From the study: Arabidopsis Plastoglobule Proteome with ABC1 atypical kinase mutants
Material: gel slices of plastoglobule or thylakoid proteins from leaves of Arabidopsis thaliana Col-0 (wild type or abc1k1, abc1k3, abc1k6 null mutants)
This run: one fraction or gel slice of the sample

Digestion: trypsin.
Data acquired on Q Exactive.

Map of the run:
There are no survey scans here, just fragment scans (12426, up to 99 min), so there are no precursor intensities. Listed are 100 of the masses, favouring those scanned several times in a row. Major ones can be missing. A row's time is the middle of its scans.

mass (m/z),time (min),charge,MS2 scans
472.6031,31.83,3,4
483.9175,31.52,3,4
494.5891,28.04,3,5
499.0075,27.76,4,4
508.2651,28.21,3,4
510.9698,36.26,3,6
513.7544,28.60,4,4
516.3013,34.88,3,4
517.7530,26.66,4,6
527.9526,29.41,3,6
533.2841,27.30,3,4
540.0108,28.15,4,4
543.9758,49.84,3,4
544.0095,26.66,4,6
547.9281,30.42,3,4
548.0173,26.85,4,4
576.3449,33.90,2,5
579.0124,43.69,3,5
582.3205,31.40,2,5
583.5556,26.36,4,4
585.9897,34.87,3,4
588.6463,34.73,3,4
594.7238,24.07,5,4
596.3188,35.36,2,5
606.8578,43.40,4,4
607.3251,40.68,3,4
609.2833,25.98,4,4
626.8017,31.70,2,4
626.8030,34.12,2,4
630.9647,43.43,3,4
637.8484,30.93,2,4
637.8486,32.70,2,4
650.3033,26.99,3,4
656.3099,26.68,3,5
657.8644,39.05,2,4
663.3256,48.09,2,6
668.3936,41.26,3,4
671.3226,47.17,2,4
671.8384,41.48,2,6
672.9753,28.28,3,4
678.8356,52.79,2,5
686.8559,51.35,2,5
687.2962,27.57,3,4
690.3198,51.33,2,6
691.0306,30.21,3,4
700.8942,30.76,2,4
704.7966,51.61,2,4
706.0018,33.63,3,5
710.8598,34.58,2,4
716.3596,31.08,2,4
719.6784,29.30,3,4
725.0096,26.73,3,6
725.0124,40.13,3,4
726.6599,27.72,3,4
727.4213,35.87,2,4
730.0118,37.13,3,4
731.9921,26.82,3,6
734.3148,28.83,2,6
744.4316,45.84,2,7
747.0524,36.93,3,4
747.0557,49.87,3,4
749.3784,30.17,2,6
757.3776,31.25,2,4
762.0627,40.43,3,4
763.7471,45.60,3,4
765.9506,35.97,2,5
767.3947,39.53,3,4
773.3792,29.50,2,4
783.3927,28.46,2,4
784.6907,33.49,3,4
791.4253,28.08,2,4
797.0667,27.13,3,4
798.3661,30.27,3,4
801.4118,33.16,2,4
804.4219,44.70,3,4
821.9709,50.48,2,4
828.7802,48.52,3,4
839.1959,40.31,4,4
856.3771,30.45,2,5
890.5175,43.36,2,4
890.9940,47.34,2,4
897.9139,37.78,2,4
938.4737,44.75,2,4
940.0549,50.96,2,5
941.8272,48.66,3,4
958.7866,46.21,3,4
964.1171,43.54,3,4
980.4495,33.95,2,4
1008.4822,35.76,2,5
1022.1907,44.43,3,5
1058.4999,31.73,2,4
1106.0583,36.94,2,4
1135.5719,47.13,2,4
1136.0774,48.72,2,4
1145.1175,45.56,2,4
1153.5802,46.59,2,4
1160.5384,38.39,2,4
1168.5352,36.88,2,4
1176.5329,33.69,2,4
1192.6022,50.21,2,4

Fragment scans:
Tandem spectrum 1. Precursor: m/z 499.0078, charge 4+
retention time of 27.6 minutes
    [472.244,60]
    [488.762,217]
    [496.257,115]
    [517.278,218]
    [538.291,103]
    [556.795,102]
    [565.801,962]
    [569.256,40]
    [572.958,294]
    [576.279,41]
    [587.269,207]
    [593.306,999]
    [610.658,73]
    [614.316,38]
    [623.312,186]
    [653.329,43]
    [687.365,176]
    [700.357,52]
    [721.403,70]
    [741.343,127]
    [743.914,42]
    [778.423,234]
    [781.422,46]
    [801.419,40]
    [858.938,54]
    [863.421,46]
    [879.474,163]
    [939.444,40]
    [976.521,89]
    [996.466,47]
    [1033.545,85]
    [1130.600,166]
Potential peptides:
- YIDDLKDPGPTGKPYSAR (99%)
From: Fructose-1,6-bisphosphatase 1, chloroplastic (CFBP1, P25851)
Assignments:
| m/z | ion |
|---|---|
| 472.244 | int. DDLK |
| 488.762 | y9++ |
| 496.257 | y4+ |
| 517.278 | y10++ |
| 556.795 | y11-H2O++ |
| 565.801 | y11++ |
| 572.958 | y16+++ |
| 576.279 | y5-NH3+ |
| 593.306 | y5+ |
| 610.658 | y17+++ |
| 614.316 | y12-H2O++ |
| 623.312 | y12++ |
| 687.365 | y13++ |
| 721.403 | y6+ |
| 743.914 | y14++ |
| 778.423 | y7+ |
| 801.419 | y15++ |
| 858.938 | y16++ |
| 863.421 | b7+ |
| 879.474 | y8+ |
| 976.521 | y9+ |
| 1033.545 | y10+ |
| 1130.600 | y11+ |

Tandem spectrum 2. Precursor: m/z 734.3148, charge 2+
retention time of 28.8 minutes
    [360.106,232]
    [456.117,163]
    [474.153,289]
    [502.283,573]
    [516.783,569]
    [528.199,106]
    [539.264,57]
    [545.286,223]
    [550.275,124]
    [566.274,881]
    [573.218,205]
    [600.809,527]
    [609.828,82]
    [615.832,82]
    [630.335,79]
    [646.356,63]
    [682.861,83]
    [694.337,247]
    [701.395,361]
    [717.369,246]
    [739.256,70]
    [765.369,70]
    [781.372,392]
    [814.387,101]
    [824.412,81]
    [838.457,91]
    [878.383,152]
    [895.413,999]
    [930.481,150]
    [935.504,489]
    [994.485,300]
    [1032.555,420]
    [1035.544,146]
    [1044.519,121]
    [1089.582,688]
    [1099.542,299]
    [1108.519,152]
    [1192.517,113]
Potential peptides:
- DDENVNSQPFM(+15.99)R (99%)
From: Ribulose bisphosphate carboxylase large chain (rbcL, O03042) (or a close relative)
Assignments:
| m/z | ion |
|---|---|
| 360.106 | b3+ |
| 474.153 | b4+ |
| 502.283 | y4-CH4SO+ |
| 566.274 | y4+ |
| 573.218 | b5+ |
| 630.335 | y5-CH4SO+ |
| 694.337 | y5+ |
| 717.369 | y6-CH4SO+ |
| 781.372 | y6+ |
| 878.383 | y7-NH3+ |
| 895.413 | y7+ |
| 930.481 | y8-CH4SO+ |
| 994.485 | y8+ |
| 1108.519 | y9+ |
Another precursor seems to contribute: TFQGPPHGIQVER [z=2] - y6+ 701.395, b7+ 765.369, y7+ 838.457, y10+ 1089.582

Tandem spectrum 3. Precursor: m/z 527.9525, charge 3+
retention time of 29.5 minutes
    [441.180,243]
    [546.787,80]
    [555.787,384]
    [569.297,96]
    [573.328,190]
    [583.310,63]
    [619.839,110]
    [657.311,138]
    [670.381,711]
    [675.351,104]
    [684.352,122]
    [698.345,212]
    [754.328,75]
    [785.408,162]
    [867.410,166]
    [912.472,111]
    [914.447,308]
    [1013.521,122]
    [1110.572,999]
Potential peptides:
- TIEKPVEDPSELPK (99%)
From: Glutamine synthetase, chloroplastic/mitochondrial (GLN2, Q43127)
Assignments:
| m/z | ion |
|---|---|
| 546.787 | y10-H2O++ |
| 555.787 | y10++ |
| 573.328 | y5+ |
| 619.839 | y11++ |
| 670.381 | y6+ |
| 675.351 | y12-H2O++ |
| 785.408 | y7+ |
| 912.472 | b8+ |
| 914.447 | y8+ |
| 1013.521 | y9+ |
| 1110.572 | y10+ |

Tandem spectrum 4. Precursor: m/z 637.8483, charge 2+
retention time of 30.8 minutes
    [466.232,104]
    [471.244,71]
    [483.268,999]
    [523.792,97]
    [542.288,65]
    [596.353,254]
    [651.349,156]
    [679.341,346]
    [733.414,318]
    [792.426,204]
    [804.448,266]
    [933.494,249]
Potential peptides:
- DLLEAHIPPGGR (99%)
From: Photosystem I P700 chlorophyll a apoprotein A2 (psaB, P56767)
Assignments:
| m/z | ion |
|---|---|
| 471.244 | b4+ |
| 483.268 | y5+ |
| 523.792 | y10++ |
| 542.288 | b5+ |
| 596.353 | y6+ |
| 651.349 | a6+ |
| 679.341 | b6+ |
| 733.414 | y7+ |
| 792.426 | b7+ |
| 804.448 | y8+ |
| 933.494 | y9+ |

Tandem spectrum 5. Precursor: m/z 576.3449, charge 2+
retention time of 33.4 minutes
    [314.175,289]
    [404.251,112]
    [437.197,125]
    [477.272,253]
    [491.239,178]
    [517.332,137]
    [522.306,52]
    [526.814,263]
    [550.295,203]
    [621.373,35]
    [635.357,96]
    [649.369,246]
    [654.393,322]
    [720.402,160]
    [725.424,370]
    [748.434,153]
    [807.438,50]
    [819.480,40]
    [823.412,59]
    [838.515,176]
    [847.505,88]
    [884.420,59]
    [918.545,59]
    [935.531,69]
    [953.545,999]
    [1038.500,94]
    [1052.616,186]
Potential peptides:
- VVDLAHLVASK (99%)
From: Glyceraldehyde-3-phosphate dehydrogenase GAPB, chloroplastic (GAPB, P25857)
Assignments:
| m/z | ion |
|---|---|
| 314.175 | b3+ |
| 404.251 | y4+ |
| 477.272 | y9++ |
| 517.332 | y5+ |
| 526.814 | y10++ |
| 635.357 | b6+ |
| 654.393 | y6+ |
| 725.424 | y7+ |
| 748.434 | b7+ |
| 838.515 | y8+ |
| 847.505 | b8+ |
| 918.545 | b9+ |
| 935.531 | y9-H2O+ |
| 953.545 | y9+ |
| 1052.616 | y10+ |

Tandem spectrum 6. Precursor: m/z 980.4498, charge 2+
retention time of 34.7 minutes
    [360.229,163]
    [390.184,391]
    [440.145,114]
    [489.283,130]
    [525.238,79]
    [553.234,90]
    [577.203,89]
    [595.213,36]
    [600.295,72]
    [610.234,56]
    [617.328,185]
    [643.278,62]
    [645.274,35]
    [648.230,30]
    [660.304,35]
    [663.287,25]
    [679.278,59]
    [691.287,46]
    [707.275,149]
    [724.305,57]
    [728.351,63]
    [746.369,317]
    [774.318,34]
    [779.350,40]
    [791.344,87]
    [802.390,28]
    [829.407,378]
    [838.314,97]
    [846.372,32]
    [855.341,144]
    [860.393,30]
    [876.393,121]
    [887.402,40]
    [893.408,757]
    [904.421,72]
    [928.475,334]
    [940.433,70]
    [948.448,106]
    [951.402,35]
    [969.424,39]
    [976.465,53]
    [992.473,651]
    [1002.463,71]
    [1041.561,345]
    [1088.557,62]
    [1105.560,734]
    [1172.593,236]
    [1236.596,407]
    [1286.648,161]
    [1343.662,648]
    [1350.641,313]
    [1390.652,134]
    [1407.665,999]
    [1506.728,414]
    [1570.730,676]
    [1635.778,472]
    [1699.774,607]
Potential peptides:
- LM(+15.99)EYGNMLVM(+15.99)EQENVK (99%)
From: Ribulose bisphosphate carboxylase/oxygenase activase, chloroplastic (RCA, P10896)
Assignments:
| m/z | ion |
|---|---|
| 360.229 | y3+ |
| 525.238 | a4+ |
| 553.234 | b4+ |
| 600.295 | y5-NH3+ |
| 617.328 | y5+ |
| 660.304 | b6-CH4SO+ |
| 707.275 | b6-NH3+ |
| 724.305 | b6+ |
| 746.369 | y6+ |
| 791.344 | b7-CH4SO+ |
| 829.407 | y7-CH4SO+ |
| 838.314 | b7-NH3+ |
| 855.341 | b7+ |
| 893.408 | y7+ |
| 904.421 | b8-CH4SO+ |
| 928.475 | y8-CH4SO+ |
| 948.448 | p-CH4SO++ |
| 951.402 | b8-NH3+ |
| 992.473 | y8+ |
| 1041.561 | y9-CH4SO+ |
| 1105.560 | y9+ |
| 1236.596 | y10+ |
| 1286.648 | y11-CH4SO+ |
| 1343.662 | y12-CH4SO+ |
| 1350.641 | y11+ |
| 1390.652 | y12-NH3+ |
| 1407.665 | y12+ |
| 1506.728 | y13-CH4SO+ |
| 1570.730 | y13+ |
| 1635.778 | y14-CH4SO+ |
| 1699.774 | y14+ |

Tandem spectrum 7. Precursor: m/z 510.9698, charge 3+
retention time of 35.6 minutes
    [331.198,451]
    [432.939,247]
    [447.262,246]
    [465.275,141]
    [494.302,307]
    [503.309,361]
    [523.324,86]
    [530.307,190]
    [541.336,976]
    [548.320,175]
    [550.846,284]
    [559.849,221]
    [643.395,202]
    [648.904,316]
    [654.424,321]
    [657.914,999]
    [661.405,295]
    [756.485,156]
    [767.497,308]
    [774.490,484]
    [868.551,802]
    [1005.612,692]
Potential peptides:
- SEPVIHTLLPLSPK (99%)
From: ATP synthase gamma chain 1, chloroplastic (ATPC1, Q01908)
Assignments:
| m/z | ion |
|---|---|
| 331.198 | y3+ |
| 494.302 | y9-H2O++ |
| 503.309 | y9++ |
| 523.324 | y5-H2O+ |
| 541.336 | y5+ |
| 548.320 | int. PVIHT |
| 550.846 | y10-H2O++ |
| 559.849 | y10++ |
| 648.904 | y12-H2O++ |
| 654.424 | y6+ |
| 657.914 | y12++ |
| 661.405 | int. PVIHTL |
| 767.497 | y7+ |
| 868.551 | y8+ |
| 1005.612 | y9+ |

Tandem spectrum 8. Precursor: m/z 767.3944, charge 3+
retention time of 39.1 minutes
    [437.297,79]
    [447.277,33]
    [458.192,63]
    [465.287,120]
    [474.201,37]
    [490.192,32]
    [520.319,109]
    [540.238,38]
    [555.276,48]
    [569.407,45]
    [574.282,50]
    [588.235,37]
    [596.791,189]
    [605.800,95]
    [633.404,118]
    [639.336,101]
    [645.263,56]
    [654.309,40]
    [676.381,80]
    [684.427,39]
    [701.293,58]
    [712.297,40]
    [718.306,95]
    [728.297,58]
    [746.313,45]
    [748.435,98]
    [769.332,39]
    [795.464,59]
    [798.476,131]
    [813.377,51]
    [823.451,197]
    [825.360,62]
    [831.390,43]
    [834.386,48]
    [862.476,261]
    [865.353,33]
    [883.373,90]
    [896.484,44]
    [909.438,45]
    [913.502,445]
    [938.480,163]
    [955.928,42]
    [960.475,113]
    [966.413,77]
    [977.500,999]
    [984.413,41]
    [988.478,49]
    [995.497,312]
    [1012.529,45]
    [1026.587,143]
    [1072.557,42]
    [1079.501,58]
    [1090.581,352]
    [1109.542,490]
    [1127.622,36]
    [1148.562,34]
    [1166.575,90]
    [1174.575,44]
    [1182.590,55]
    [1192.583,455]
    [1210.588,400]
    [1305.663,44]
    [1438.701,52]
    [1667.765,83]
Potential peptides:
- IITHPNFN(+0.98)GNTLDNDIM(+15.99)LIK (99%)
From: Trypsin (P00761, Sus scrofa), a common contaminant
Assignments:
| m/z | ion |
|---|---|
| 447.277 | b4-H2O+ |
| 458.192 | int. LDND |
| 465.287 | b4+ |
| 474.201 | int. PNFN(+0.98) |
| 520.319 | y4+ |
| 555.276 | b10++ |
| 569.407 | y5-CH4SO+ |
| 596.791 | b11-H2O++ |
| 605.800 | b11++ |
| 633.404 | y5+ |
| 645.263 | int. PNFN(+0.98)GN |
| 676.381 | b6+ |
| 748.435 | y6+ |
| 798.476 | y7-CH4SO+ |
| 823.451 | b7+ |
| 834.386 | b15++ |
| 862.476 | y7+ |
| 909.438 | y16-H2O++ |
| 913.502 | y8-CH4SO+ |
| 938.480 | b8+ |
| 955.928 | b17-NH3++ |
| 960.475 | y8-NH3+ |
| 977.500 | y8+ |
| 995.497 | b9+ |
| 1026.587 | y9-CH4SO+ |
| 1090.581 | y9+ |
| 1109.542 | b10+ |
| 1182.590 | a11+ |
| 1192.583 | b11-H2O+ |
| 1210.588 | b11+ |
| 1438.701 | b13+ |
| 1667.765 | b15+ |

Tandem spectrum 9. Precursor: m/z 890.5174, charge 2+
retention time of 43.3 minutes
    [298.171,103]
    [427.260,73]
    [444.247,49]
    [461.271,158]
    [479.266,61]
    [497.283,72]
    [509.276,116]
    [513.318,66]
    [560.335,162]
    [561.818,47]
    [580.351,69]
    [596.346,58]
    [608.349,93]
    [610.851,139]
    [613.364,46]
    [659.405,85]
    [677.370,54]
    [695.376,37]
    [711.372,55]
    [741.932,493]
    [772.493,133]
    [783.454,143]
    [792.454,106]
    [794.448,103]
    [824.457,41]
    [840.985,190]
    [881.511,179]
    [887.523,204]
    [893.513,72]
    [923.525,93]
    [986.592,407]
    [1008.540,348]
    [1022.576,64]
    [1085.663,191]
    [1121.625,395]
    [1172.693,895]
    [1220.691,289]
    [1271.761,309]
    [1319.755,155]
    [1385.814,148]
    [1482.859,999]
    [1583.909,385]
Potential peptides:
- VPTPNVSVVDLVVQVSK (99%)
From: Glyceraldehyde-3-phosphate dehydrogenase GAPA1, chloroplastic (GAPA1, P25856) (or a close relative)
Assignments:
| m/z | ion |
|---|---|
| 427.260 | int. VVDL |
| 444.247 | y4-NH3+ |
| 461.271 | y4+ |
| 509.276 | b5+ |
| 560.335 | y5+ |
| 580.351 | a6+ |
| 596.346 | int. PNVSVV |
| 608.349 | b6+ |
| 659.405 | y6+ |
| 677.370 | b7-H2O+ |
| 695.376 | b7+ |
| 741.932 | y14++ |
| 772.493 | y7+ |
| 783.454 | y15-H2O++ |
| 792.454 | y15++ |
| 794.448 | b8+ |
| 840.985 | y16++ |
| 881.511 | p-H2O++ |
| 887.523 | y8+ |
| 893.513 | b9+ |
| 986.592 | y9+ |
| 1008.540 | b10+ |
| 1085.663 | y10+ |
| 1121.625 | b11+ |
| 1172.693 | y11+ |
| 1220.691 | b12+ |
| 1271.761 | y12+ |
| 1319.755 | b13+ |
| 1385.814 | y13+ |
| 1482.859 | y14+ |
| 1583.909 | y15+ |

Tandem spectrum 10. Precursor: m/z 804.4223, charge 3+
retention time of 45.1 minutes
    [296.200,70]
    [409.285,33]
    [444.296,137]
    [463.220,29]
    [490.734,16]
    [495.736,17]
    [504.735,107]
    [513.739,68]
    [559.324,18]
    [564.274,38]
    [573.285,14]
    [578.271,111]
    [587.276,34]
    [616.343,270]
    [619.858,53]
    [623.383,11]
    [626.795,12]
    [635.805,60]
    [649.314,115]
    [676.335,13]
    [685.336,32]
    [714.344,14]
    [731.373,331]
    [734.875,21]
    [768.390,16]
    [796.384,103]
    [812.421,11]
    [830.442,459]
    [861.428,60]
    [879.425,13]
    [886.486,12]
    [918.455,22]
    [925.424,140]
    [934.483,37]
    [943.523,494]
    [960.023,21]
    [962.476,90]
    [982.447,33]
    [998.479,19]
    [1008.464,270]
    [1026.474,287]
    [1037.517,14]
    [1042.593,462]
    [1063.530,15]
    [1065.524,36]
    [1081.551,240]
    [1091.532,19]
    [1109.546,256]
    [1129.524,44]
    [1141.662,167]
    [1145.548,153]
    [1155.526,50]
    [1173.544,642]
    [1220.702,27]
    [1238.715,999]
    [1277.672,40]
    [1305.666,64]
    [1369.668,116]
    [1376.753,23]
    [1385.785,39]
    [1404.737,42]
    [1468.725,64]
Potential peptides:
- RM(+15.99)PTFFETFPVVLVDGDGIVR (99%)
From: Photosystem II CP47 reaction center protein (psbB, P56777)
Assignments:
| m/z | ion |
|---|---|
| 296.200 | int. PVV |
| 409.285 | int. PVVL |
| 444.296 | y4+ |
| 463.220 | b7++ |
| 504.735 | b8-H2O++ |
| 513.739 | b8++ |
| 559.324 | y5+ |
| 578.271 | b9-H2O++ |
| 587.276 | b9++ |
| 616.343 | y6+ |
| 619.858 | y12++ |
| 623.383 | int. PVVLVD |
| 626.795 | b10-H2O++ |
| 635.805 | b10++ |
| 649.314 | b5+ |
| 676.335 | b11-H2O++ |
| 685.336 | b11++ |
| 714.344 | y7-NH3+ |
| 731.373 | y7+ |
| 734.875 | b12++ |
| 768.390 | a6+ |
| 796.384 | b6+ |
| 812.421 | y8-H2O+ |
| 830.442 | y8+ |
| 861.428 | b7-CH4SO+ |
| 918.455 | b16-NH3++ |
| 925.424 | b7+ |
| 943.523 | y9+ |
| 962.476 | b8-CH4SO+ |
| 998.479 | a8+ |
| 1008.464 | b8-H2O+ |
| 1026.474 | b8+ |
| 1042.593 | y10+ |
| 1109.546 | b9-CH4SO+ |
| 1141.662 | y11+ |
| 1145.548 | a9+ |
| 1155.526 | b9-H2O+ |
| 1173.544 | b9+ |
| 1220.702 | y12-H2O+ |
| 1238.715 | y12+ |
| 1305.666 | b11-CH4SO+ |
| 1369.668 | b11+ |
| 1385.785 | y13+ |
| 1404.737 | b12-CH4SO+ |
| 1468.725 | b12+ |

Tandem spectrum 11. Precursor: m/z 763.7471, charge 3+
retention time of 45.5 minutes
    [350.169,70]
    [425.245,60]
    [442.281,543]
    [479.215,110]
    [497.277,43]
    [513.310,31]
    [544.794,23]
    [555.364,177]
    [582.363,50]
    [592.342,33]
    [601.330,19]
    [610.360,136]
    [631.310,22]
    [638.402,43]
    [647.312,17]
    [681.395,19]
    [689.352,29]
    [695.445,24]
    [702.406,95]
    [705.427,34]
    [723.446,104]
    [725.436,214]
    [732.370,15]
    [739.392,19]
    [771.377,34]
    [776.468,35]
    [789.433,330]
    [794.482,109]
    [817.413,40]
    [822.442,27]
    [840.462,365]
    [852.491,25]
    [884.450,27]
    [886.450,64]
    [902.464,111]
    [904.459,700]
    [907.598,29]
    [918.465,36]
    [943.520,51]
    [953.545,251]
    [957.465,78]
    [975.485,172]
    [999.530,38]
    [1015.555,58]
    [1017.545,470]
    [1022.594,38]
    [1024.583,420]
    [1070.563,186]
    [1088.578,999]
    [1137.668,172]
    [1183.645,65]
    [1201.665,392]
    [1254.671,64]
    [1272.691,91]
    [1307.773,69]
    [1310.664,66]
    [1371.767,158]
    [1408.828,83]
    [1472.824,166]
Potential peptides:
- SVYEPLQTGLIAIDSM(+15.99)IPIGR (99%)
From: ATP synthase subunit alpha, chloroplastic (atpA, P56757)
Assignments:
| m/z | ion |
|---|---|
| 350.169 | b3+ |
| 425.245 | y4-NH3+ |
| 442.281 | y4+ |
| 479.215 | b4+ |
| 497.277 | int. PLQTG |
| 544.794 | y10++ |
| 555.364 | y5+ |
| 592.342 | y11-H2O++ |
| 601.330 | y11++ |
| 610.360 | int. PLQTGL |
| 638.402 | y6-CH4SO+ |
| 689.352 | b6+ |
| 702.406 | y6+ |
| 725.436 | y7-CH4SO+ |
| 789.433 | y7+ |
| 817.413 | b7+ |
| 840.462 | y8-CH4SO+ |
| 886.450 | y8-H2O+ |
| 904.459 | y8+ |
| 918.465 | b8+ |
| 953.545 | y9-CH4SO+ |
| 957.465 | b9-H2O+ |
| 975.485 | b9+ |
| 999.530 | y9-H2O+ |
| 1017.545 | y9+ |
| 1024.583 | y10-CH4SO+ |
| 1070.563 | b10-H2O+ |
| 1088.578 | b10+ |
| 1137.668 | y11-CH4SO+ |
| 1183.645 | b11-H2O+ |
| 1201.665 | b11+ |
| 1254.671 | b12-H2O+ |
| 1272.691 | b12+ |
| 1307.773 | y13-CH4SO+ |
| 1371.767 | y13+ |
| 1408.828 | y14-CH4SO+ |
| 1472.824 | y14+ |

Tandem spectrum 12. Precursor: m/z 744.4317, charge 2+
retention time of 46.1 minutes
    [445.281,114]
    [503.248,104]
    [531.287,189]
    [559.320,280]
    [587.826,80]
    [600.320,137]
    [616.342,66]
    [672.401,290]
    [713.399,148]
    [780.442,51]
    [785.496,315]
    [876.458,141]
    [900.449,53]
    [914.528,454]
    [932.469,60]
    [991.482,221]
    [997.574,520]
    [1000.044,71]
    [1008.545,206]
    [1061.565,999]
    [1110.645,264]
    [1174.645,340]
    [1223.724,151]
Potential peptides:
- TVLIM(+15.99)ELINNIAK (99%)
From: ATP synthase subunit beta, chloroplastic (atpB, P19366)
Assignments:
| m/z | ion |
|---|---|
| 445.281 | y4+ |
| 531.287 | y9++ |
| 559.320 | y5+ |
| 587.826 | y10++ |
| 672.401 | y6+ |
| 785.496 | y7+ |
| 914.528 | y8+ |
| 1061.565 | y9+ |
| 1110.645 | y10-CH4SO+ |
| 1174.645 | y10+ |

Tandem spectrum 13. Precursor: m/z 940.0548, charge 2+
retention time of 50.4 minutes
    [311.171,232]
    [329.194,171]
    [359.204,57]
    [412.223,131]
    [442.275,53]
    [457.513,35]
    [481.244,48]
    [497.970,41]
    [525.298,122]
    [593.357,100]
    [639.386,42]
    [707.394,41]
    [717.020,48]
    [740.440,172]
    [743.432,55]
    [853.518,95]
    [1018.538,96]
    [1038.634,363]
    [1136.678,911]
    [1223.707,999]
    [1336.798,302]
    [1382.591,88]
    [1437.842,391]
Potential peptides:
- ITNLTLSPSVIFGYLLK (90%)
From: Photosystem II CP43 reaction center protein (psbC, P56778)
Assignments:
| m/z | ion |
|---|---|
| 311.171 | b3-H2O+ |
| 442.275 | b4+ |
| 481.244 | int. IFGY |
| 525.298 | b5-H2O+ |
| 740.440 | y6+ |
| 743.432 | b7+ |
| 853.518 | y7+ |
| 1136.678 | y10+ |
| 1223.707 | y11+ |
| 1336.798 | y12+ |
| 1437.842 | y13+ |

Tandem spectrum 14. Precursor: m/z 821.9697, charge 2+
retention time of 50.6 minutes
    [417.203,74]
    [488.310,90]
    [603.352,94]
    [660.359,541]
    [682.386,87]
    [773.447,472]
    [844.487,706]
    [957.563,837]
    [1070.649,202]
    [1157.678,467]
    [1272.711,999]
Potential peptides:
- VGTLDSLLALGDDLLK (99%)
From: V-type proton ATPase subunit C (VHA-C, Q9SDS7)
Assignments:
| m/z | ion |
|---|---|
| 417.203 | int. TLDS |
| 488.310 | y4+ |
| 660.359 | y6+ |
| 773.447 | y7+ |
| 844.487 | y8+ |
| 957.563 | y9+ |
| 1070.649 | y10+ |
| 1157.678 | y11+ |
| 1272.711 | y12+ |

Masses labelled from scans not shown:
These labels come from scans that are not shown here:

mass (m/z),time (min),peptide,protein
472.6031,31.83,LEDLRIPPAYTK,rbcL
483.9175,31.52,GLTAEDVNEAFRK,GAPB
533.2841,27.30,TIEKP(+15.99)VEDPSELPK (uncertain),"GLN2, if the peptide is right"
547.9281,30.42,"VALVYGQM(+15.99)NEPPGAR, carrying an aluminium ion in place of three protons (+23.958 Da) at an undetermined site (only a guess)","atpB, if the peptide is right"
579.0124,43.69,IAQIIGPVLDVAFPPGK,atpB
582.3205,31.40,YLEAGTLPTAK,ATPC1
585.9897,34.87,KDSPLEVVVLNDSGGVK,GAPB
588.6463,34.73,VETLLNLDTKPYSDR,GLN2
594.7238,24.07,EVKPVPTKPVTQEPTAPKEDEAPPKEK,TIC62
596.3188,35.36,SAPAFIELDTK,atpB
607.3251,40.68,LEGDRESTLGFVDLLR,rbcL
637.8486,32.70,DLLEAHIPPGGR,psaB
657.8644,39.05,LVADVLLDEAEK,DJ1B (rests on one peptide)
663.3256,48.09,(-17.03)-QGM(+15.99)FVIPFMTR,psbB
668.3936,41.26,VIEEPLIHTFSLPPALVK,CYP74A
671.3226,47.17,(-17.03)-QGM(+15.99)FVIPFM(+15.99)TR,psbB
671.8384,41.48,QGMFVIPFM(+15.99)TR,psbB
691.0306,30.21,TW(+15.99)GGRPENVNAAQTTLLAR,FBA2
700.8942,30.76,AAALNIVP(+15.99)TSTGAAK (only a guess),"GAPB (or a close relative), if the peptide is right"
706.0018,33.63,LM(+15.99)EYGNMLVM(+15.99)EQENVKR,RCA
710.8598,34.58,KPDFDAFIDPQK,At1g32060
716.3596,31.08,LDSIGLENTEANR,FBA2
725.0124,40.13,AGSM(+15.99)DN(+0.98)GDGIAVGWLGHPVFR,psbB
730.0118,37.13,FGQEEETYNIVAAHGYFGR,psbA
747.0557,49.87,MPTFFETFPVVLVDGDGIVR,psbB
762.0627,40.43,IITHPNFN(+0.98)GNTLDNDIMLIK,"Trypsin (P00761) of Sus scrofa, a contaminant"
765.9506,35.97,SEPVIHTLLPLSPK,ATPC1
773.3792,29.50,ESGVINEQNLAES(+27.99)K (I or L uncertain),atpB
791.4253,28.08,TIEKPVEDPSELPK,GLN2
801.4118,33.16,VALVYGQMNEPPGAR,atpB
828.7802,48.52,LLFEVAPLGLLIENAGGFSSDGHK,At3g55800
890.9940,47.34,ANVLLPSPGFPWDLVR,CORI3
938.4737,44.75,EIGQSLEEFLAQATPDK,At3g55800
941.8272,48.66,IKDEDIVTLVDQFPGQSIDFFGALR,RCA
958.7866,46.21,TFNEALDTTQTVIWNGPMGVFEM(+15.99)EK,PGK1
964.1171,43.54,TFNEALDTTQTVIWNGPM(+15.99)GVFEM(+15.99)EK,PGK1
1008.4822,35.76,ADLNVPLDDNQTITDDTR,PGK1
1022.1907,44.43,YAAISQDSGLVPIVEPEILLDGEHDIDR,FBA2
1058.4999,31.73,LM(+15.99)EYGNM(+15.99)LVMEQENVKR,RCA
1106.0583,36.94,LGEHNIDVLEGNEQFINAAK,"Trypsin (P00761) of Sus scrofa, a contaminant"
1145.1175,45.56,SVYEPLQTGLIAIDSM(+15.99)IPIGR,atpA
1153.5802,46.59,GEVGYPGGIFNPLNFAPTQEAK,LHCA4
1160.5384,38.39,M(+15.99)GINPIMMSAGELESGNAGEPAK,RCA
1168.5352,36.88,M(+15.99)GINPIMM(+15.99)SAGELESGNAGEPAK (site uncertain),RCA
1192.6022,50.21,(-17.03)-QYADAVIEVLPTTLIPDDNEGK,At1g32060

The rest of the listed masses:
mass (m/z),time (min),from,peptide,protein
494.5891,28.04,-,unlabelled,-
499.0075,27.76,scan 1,YIDDLKDPGPTGKPYSAR,CFBP1
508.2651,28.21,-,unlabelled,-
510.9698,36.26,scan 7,SEPVIHTLLPLSPK,ATPC1
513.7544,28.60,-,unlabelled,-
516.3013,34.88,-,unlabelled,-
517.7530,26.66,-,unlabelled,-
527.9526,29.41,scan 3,TIEKPVEDPSELPK,GLN2
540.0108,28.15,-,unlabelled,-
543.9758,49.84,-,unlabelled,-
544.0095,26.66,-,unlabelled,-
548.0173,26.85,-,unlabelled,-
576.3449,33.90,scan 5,VVDLAHLVASK,GAPB
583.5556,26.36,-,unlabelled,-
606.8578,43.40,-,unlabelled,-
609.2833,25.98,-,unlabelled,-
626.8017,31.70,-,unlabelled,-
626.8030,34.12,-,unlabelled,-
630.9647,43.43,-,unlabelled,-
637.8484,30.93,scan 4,DLLEAHIPPGGR,psaB
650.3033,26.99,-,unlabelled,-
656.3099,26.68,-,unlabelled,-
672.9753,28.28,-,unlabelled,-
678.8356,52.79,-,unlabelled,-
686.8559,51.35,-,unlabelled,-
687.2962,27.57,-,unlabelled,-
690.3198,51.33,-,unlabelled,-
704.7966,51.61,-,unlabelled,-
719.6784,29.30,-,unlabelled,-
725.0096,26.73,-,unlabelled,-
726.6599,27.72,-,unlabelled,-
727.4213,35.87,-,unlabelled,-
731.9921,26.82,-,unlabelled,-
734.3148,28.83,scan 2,DDENVNSQPFM(+15.99)R,rbcL (or a close relative)
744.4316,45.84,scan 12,TVLIM(+15.99)ELINNIAK,atpB
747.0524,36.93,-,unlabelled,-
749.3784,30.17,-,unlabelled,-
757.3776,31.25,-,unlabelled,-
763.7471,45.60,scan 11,SVYEPLQTGLIAIDSM(+15.99)IPIGR,atpA
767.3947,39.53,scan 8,IITHPNFN(+0.98)GNTLDNDIM(+15.99)LIK,"Trypsin (P00761) of Sus scrofa, a contaminant"
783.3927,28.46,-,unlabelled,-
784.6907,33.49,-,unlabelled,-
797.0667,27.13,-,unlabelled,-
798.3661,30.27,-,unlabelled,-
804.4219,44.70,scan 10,RM(+15.99)PTFFETFPVVLVDGDGIVR,psbB
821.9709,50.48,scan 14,VGTLDSLLALGDDLLK,VHA-C
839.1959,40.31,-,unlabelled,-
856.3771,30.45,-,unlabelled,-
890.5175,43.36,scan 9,VPTPNVSVVDLVVQVSK,GAPA1 (or a close relative)
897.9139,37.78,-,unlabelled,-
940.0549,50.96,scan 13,ITNLTLSPSVIFGYLLK,psbC
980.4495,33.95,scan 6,LM(+15.99)EYGNMLVM(+15.99)EQENVK,RCA
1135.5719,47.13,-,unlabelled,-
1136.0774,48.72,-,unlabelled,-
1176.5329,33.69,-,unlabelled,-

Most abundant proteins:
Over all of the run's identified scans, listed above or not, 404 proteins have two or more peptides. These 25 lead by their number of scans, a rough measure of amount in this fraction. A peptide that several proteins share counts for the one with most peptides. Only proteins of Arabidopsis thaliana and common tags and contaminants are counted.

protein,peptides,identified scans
"Trypsin (P00761, Sus scrofa), a common contaminant",17,307
"Photosystem II CP47 reaction center protein (psbB, P56777)",25,285
"Ribulose bisphosphate carboxylase/oxygenase activase, chloroplastic (RCA, P10896)",33,231
"Ribulose bisphosphate carboxylase large chain (rbcL, O03042)",29,181
"ATP synthase gamma chain 1, chloroplastic (ATPC1, Q01908)",19,160
"Photosystem II CP43 reaction center protein (psbC, P56778)",23,155
"ATP synthase subunit beta, chloroplastic (atpB, P19366)",31,141
"Glyceraldehyde-3-phosphate dehydrogenase GAPB, chloroplastic (GAPB, P25857)",20,107
"Fructose-bisphosphate aldolase 2, chloroplastic (FBA2, Q944G9)",23,100
"Phosphoglycerate kinase 1, chloroplastic (PGK1, Q9LD57)",25,99
"Glyceraldehyde-3-phosphate dehydrogenase GAPA1, chloroplastic (GAPA1, P25856)",15,63
"Glycolate oxidase 1 (GLO1, Q9LRR9)",21,55
"Phosphoribulokinase, chloroplastic (At1g32060, P25697)",14,55
"Glutamine synthetase, chloroplastic/mitochondrial (GLN2, Q43127)",11,55
"ATP synthase subunit alpha, chloroplastic (atpA, P56757)",18,50
"Chloroplast stem-loop binding protein of 41 kDa b, chloroplastic (CSP41B, Q9SA52)",13,43
"Elongation factor Tu, chloroplastic (TUFA, P17745)",13,37
"Photosystem I P700 chlorophyll a apoprotein A2 (psaB, P56767)",11,31
"Lipoxygenase 2, chloroplastic (LOX2, P38418)",20,30
"NAD(P)H-quinone oxidoreductase subunit H, chloroplastic (ndhH, P56753)",14,30
"Sedoheptulose-1,7-bisphosphatase, chloroplastic (At3g55800, P46283)",8,30
"Allene oxide synthase, chloroplastic (CYP74A, Q96242)",16,29
"Fructose-1,6-bisphosphatase 1, chloroplastic (CFBP1, P25851)",13,29
"Magnesium-protoporphyrin IX monomethyl ester [oxidative] cyclase, chloroplastic (CRD1, Q9M591)",11,29
"Fructose-bisphosphate aldolase 1, chloroplastic (FBA1, Q9SJU4)",7,28